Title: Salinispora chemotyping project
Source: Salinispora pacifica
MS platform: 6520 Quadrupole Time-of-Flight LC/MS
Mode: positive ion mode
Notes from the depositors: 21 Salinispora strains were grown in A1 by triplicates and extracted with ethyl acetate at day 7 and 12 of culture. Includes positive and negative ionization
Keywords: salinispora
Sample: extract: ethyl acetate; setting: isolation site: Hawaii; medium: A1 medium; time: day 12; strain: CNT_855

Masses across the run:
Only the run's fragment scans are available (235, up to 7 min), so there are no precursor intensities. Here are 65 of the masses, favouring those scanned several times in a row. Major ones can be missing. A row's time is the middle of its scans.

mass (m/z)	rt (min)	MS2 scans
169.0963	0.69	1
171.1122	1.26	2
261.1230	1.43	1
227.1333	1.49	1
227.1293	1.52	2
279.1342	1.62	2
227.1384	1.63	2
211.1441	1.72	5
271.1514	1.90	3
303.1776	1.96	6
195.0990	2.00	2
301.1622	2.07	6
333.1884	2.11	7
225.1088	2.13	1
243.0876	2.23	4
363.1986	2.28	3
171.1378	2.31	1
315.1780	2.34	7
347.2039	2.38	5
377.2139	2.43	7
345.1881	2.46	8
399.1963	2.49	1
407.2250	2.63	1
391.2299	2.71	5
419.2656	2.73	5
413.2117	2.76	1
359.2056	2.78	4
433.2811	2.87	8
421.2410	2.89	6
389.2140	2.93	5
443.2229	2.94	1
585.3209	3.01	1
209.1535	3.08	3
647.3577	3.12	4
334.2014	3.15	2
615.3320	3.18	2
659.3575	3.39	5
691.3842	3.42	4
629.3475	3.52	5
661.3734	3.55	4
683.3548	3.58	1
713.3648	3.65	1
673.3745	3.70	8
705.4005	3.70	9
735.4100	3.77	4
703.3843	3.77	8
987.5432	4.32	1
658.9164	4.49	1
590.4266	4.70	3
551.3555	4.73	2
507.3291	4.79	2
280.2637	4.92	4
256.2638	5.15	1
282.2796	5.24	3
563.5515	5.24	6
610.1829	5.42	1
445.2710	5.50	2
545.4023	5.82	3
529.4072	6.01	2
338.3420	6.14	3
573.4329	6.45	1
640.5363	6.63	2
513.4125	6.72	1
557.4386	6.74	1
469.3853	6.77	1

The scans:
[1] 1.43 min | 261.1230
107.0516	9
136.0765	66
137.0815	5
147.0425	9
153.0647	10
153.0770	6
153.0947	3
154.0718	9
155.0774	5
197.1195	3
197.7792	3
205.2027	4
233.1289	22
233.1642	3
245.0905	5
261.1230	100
[M+H]+ of C14H16N2O3; probably cyclo(tyrosyl-prolyl), O=C1NC(Cc2ccc(O)cc2)C(=O)N2CCCC12 or a near isomer. This scan alone may not settle the call. Confidence 0.84.
Peaks:
m/z 261.1230 C14H17N2O3+ (precursor)
m/z 245.0905 C13H13N2O3+ (loss of CH4)
m/z 233.1289 C13H17N2O2+ (loss of CO)
m/z 153.0647 C7H9N2O2+
m/z 136.0765 C8H10NO+

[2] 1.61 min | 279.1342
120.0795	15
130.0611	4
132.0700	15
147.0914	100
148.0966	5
Likely alpha-ribazole, Cc1cc2ncn(C3OC(CO)C(O)C3O)c2cc1C (C14H18N2O4, [M+H]+). Confidence 0.81. Class: Nucleoside and nucleotide analogues.
Structure candidates for C14H18N2O4 [M+H]+, most likely first:
81% alpha-ribazole, Cc1cc2ncn(C3OC(CO)C(O)C3O)c2cc1C
19% something else
Peaks:
m/z 147.0914 C9H11N2+
m/z 120.0795 C8H10N+

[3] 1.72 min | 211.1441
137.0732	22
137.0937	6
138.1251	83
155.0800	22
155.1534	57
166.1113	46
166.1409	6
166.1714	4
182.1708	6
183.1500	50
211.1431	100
Likely formula C11H18N2O2 ([M+H]+, ion C11H19N2O2+).

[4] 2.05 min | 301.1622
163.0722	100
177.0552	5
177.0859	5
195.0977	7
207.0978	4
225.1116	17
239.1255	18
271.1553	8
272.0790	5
Likely formula C11H20N6O4 ([M+H]+, ion C11H21N6O4+). Confidence 0.93.
Structure candidates, most likely first:
18% COCNc1nc(N(CO)COC)nc(N(CO)COC)n1 as [M+H-H2O]+
7% COCNc1nc(NC(C)=O)nc(N(COC)COC)n1 as [M+H]+
6% COCN(CO)c1nc(NCO)nc(N(COC)COC)n1 as [M+H-H2O]+
4% COCNc1nc(N(C)COC)nc(N(C=O)COC)n1 as [M+H]+
65% something else
Peaks:
m/z 239.1255 C9H15N6O2+ (loss of C2H6O2)
m/z 225.1116 C10H15N3O3+•
m/z 207.0978 C8H11N6O+
m/z 195.0977 C7H11N6O+
m/z 177.0859 C6H13N2O4+

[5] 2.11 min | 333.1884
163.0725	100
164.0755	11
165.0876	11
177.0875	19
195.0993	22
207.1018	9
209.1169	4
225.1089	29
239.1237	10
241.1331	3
Likely formula C12H24N6O5 ([M+H]+, ion C12H25N6O5+). Confidence 0.97.
Structure candidates for C12H24N6O5 [M+H]+, most likely first:
47% COCN(COC)c1nc(NCO)nc(N(COC)COC)n1
30% COCNc1nc(N(CO)COC)nc(N(COC)COC)n1
23% something else
Peaks:
m/z 239.1237 C9H15N6O2+
m/z 225.1089 C10H15N3O3+•
m/z 195.0993 C9H13N3O2+•
m/z 163.0725 C6H7N6+

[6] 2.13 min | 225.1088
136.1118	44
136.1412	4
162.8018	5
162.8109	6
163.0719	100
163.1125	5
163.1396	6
Tentatively 2-[(2,6-diaminopurin-9-yl)methoxy]ethanol, Nc1nc(N)c2ncn(COCCO)c2n1 (C8H12N6O2, [M+H]+). This scan alone may not settle the call. Confidence 0.58.
Structure candidates for C8H12N6O2 [M+H]+, most likely first:
58% 2-[(2,6-diaminopurin-9-yl)methoxy]ethanol, Nc1nc(N)c2ncn(COCCO)c2n1
42% something else
Peaks:
m/z 163.0719 C6H7N6+ (loss of C2H6O2)

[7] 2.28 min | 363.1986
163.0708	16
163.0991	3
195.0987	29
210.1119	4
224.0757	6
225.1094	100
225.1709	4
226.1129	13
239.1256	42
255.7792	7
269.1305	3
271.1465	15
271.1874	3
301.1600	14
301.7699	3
Likely formula C13H26N6O6 ([M+H]+, ion C13H27N6O6+). Confidence 0.85. Class: Organonitrogen compounds. This scan alone may not settle the call.
Structure candidates for C13H26N6O6 [M+H]+, most likely first:
38% COCN(CO)c1nc(N(CO)COC)nc(N(COC)COC)n1
17% COCN(COC)c1nc(N(CO)CO)nc(N(COC)COC)n1
3% COCN(CO)c1nc(N(COC)COC)nc(N(CO)C(C)O)n1
42% something else
Peaks:
m/z 301.1600 C11H21N6O4+ (loss of C2H6O2)
m/z 239.1256 C11H17N3O3+•
m/z 225.1094 C7H17N2O6+
m/z 195.0987 C7H11N6O+
m/z 163.0708 C5H11N2O4+

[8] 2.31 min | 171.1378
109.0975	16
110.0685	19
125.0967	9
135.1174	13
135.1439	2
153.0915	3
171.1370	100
Likely formula C10H18O2 ([M+H]+, ion C10H19O2+).

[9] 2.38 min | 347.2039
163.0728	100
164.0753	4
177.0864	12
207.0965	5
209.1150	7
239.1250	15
Tentatively COCNc1nc(N(COC)COC)nc(N(COC)COC)n1 (C13H26N6O5, [M+H]+). Confidence 0.69.
Structure candidates for C13H26N6O5 [M+H]+, most likely first:
69% COCNc1nc(N(COC)COC)nc(N(COC)COC)n1
31% something else
Peaks:
m/z 239.1250 C11H17N3O3+•
m/z 207.0965 C7H15N2O5+
m/z 177.0864 C6H13N2O4+
m/z 163.0728 C6H7N6+

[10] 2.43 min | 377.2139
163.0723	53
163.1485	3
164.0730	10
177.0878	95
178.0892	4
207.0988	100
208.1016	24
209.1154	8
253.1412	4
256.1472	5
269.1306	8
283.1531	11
[M+H]+ of C14H28N6O6; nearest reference COCN(CO)c1nc(N(COC)COC)nc(N(COC)COC)n1, or a close isomer.
Peaks:
m/z 283.1531 C13H21N3O4+•
m/z 207.0988 C8H11N6O+
m/z 163.0723 C6H7N6+

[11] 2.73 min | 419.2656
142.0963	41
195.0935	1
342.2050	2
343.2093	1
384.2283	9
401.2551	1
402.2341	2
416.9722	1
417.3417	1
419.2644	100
Likely formula C22H34N4O4 ([M+H]+, ion C22H35N4O4+). Confidence 0.73.
Peaks:
m/z 419.2644 C22H35N4O4+ (precursor)
m/z 384.2283 C22H30N3O3+ (loss of H2O + NH3)
m/z 142.0963 C6H12N3O+

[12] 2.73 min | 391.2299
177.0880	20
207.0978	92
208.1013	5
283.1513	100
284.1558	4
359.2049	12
[M+H]+, C15H30N6O6, COCN(COC)c1nc(N(COC)COC)nc(N(COC)COC)n1, Hexa(methoxymethyl)melamine [level 2].
Peaks:
m/z 359.2049 C14H27N6O5+ (loss of CH4O)
m/z 283.1513 C13H21N3O4+•

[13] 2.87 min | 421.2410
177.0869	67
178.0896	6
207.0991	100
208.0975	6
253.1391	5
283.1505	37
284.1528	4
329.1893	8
Likely COCOCN(COC)c1nc(N(COC)COC)nc(N(COC)COC)n1 (C16H32N6O7, [M+H]+). Confidence 0.76.
Structure candidates for C16H32N6O7 [M+H]+, most likely first:
76% COCOCN(COC)c1nc(N(COC)COC)nc(N(COC)COC)n1
24% something else
Peaks:
m/z 283.1505 C10H23N2O7+
m/z 253.1391 C9H21N2O6+
m/z 208.0975 C11H14NO3+
m/z 207.0991 C8H11N6O+

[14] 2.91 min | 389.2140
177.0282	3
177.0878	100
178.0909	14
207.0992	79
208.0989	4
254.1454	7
Likely formula C15H28N6O6 ([M+H]+, ion C15H29N6O6+). Confidence 0.86.
Structure candidates for C15H28N6O6 [M+H]+, most likely first:
10% COCN(COC)c1nc(N(COC)COC)nc(N2COC(C)OC2)n1
3% COCN(COC)c1nc(N(COC)COC)nc(N(COC)C(C)=O)n1 (in silico)
87% something else
Peaks:
m/z 254.1454 C7H20N5O5+
m/z 207.0992 C8H11N6O+

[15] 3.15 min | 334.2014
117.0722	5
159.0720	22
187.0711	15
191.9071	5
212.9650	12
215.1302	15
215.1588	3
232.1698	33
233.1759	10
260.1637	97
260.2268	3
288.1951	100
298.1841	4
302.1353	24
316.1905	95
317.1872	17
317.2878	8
Likely formula C19H27NO4 ([M+H]+, ion C19H28NO4+). Confidence 0.80.
Structure candidates for C19H27NO4 [M+H]+, most likely first:
14% Drotebanol, COc1ccc2c(c1OC)C13CCN(C)C(C2)C1(O)CCC(O)C3
86% something else
Peaks:
m/z 316.1905 C19H26NO3+ (loss of H2O)
m/z 288.1951 C18H26NO2+ (loss of CH2O2)
m/z 260.1637 C16H22NO2+ (loss of C3H6O2)
m/z 232.1698 C15H22NO+
m/z 215.1302 C14H17NO+•

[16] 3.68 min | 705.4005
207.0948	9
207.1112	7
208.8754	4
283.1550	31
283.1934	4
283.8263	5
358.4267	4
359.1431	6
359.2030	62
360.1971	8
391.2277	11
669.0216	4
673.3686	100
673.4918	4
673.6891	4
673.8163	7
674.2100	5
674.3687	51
Formula only (level 4): C44H50F2N4O2, [M+H]+.
Peaks:
m/z 673.3686 C43H47F2N4O+ (loss of CH4O)
m/z 360.1971 C24H26NO2+
m/z 359.2030 C20H25F2N4+
m/z 207.1112 C11H15N2O2+
m/z 207.0948 C8H13F2N2O2+

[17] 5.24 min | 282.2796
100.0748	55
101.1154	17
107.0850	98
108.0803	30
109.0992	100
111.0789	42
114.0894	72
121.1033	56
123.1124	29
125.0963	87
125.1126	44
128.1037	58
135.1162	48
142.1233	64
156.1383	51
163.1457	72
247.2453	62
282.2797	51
Likely formula C18H35NO ([M+H]+, ion C18H36NO+).

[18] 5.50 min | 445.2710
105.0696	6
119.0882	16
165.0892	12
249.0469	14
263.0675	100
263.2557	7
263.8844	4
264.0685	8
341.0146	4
Likely formula C23H41O6P ([M+H]+, ion C23H42O6P+). This scan alone may not settle the call. Confidence 0.74.
Structure candidates for C23H41O6P [M+H]+, most likely first:
25% Salinipostin E, CCCCCCCCCCCCCOP1(=O)OCC2COC(=O)C2=C(CC(C)C)O1
19% Salinipostin C, CCCCCCCCCCCCCOP1(=O)OCC2COC(=O)C2=C(CCCC)O1
56% something else
Peaks:
m/z 263.0675 C10H16O6P+
m/z 105.0696 C8H9+

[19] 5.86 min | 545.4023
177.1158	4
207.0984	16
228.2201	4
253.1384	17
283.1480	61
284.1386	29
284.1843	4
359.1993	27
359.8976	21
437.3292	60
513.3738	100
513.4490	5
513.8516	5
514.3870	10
Likely formula C26H52N6O6 ([M+H]+, ion C26H53N6O6+). Confidence 0.75.
Structure candidates for C26H52N6O6 [M+H]+, most likely first:
21% CCCCCCCCCCCCOCN(COC)c1nc(N(COC)COC)nc(N(COC)COC)n1 (in silico)
79% something else
Peaks:
m/z 513.3738 C25H49N6O5+ (loss of CH4O)
m/z 284.1386 C16H18N3O2+
m/z 283.1480 C22H19+

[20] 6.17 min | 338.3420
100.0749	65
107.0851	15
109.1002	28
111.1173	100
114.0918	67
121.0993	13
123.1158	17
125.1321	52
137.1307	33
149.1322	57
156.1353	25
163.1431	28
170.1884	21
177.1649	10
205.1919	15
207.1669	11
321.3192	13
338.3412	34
Likely formula C22H43NO ([M+H]+, ion C22H44NO+). Confidence 0.91.
Peaks:
m/z 338.3412 C22H44NO+ (precursor)
m/z 149.1322 C11H17+
m/z 125.1321 C9H17+
m/z 123.1158 C9H15+
m/z 114.0918 C6H12NO+
m/z 111.1173 C8H15+
m/z 109.1002 C8H13+
m/z 107.0851 C8H11+
m/z 100.0749 C5H10NO+

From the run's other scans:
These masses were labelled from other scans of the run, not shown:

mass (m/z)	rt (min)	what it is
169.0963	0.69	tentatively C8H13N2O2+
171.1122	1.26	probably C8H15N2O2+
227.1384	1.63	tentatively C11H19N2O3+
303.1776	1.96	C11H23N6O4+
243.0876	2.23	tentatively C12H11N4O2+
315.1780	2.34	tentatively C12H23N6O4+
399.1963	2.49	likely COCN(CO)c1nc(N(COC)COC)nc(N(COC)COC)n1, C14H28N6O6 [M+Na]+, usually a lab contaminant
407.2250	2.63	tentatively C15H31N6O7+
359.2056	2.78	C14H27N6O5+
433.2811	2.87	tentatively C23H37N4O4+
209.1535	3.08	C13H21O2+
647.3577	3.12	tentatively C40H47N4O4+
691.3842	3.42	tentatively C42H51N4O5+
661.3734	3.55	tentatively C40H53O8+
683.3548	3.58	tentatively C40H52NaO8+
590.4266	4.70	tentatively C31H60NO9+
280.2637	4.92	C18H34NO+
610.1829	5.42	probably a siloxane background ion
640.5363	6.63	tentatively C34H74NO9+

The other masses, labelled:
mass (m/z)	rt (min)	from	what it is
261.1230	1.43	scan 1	likely cyclo(tyrosyl-prolyl) or an isomer, C14H16N2O3 [M+H]+
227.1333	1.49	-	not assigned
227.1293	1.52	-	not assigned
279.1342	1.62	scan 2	likely alpha-ribazole, C14H18N2O4 [M+H]+
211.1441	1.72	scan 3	probably C11H18N2O2 [M+H]+
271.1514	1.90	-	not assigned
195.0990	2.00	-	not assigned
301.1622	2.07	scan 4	probably C11H20N6O4 [M+H]+
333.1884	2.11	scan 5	probably C12H24N6O5 [M+H]+
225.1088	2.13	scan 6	tentatively 2-[(2,6-diaminopurin-9-yl)methoxy]ethanol, C8H12N6O2 [M+H]+
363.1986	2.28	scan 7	probably C13H26N6O6 [M+H]+
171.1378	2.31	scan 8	probably C10H18O2 [M+H]+
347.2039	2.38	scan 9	tentatively COCNc1nc(N(COC)COC)nc(N(COC)COC)n1, C13H26N6O5 [M+H]+, usually a lab contaminant
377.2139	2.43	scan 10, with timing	probably [M+H]+ of the molecule that gives 399.1963 (likely COCN(CO)c1nc(N(COC)COC)nc(N(COC)COC)n1), usually a lab contaminant
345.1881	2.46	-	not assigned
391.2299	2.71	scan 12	putatively Hexa(methoxymethyl)melamine, C15H30N6O6 [M+H]+, usually a lab contaminant
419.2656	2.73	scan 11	probably C22H34N4O4 [M+H]+
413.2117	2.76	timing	probably [M+Na]+ of the molecule that gives 391.2299 (putatively Hexa(methoxymethyl)melamine), usually a lab contaminant
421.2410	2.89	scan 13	likely COCOCN(COC)c1nc(N(COC)COC)nc(N(COC)COC)n1, C16H32N6O7 [M+H]+, usually a lab contaminant
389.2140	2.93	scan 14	probably C15H28N6O6 [M+H]+
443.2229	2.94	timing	probably [M+Na]+ of the molecule that gives 421.2410 (likely COCOCN(COC)c1nc(N(COC)COC)nc(N(COC)COC)n1), usually a lab contaminant
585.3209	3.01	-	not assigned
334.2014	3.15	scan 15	probably C19H27NO4 [M+H]+
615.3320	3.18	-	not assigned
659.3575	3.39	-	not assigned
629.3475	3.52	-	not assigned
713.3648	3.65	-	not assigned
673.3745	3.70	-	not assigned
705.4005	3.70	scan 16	probably C44H50F2N4O2 [M+H]+
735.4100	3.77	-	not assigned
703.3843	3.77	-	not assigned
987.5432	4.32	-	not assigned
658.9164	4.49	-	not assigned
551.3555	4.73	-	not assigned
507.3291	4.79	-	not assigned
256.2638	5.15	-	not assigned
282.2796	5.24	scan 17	probably C18H35NO [M+H]+
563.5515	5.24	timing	probably [2M+H]+ of the molecule that gives 282.2796 (C18H35NO)
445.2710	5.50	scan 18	probably C23H41O6P [M+H]+
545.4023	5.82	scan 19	probably C26H52N6O6 [M+H]+
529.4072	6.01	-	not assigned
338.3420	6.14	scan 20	probably C22H43NO [M+H]+
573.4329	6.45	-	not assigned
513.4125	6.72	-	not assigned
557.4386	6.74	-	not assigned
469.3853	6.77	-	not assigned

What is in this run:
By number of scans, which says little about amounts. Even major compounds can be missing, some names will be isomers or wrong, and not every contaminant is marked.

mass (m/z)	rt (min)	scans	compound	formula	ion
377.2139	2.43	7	likely COCN(CO)c1nc(N(COC)COC)nc(N(COC)COC)n1, usually a lab contaminant	C14H28N6O6	probably [M+H]+
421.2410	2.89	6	likely COCOCN(COC)c1nc(N(COC)COC)nc(N(COC)COC)n1, usually a lab contaminant	C16H32N6O7	[M+H]+
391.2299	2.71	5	putatively Hexa(methoxymethyl)melamine, usually a lab contaminant	C15H30N6O6	[M+H]+
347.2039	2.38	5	tentatively COCNc1nc(N(COC)COC)nc(N(COC)COC)n1, usually a lab contaminant	C13H26N6O5	[M+H]+
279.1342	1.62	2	likely alpha-ribazole	C14H18N2O4	[M+H]+
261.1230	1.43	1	likely cyclo(tyrosyl-prolyl) or an isomer	C14H16N2O3	[M+H]+
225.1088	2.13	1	tentatively 2-[(2,6-diaminopurin-9-yl)methoxy]ethanol	C8H12N6O2	[M+H]+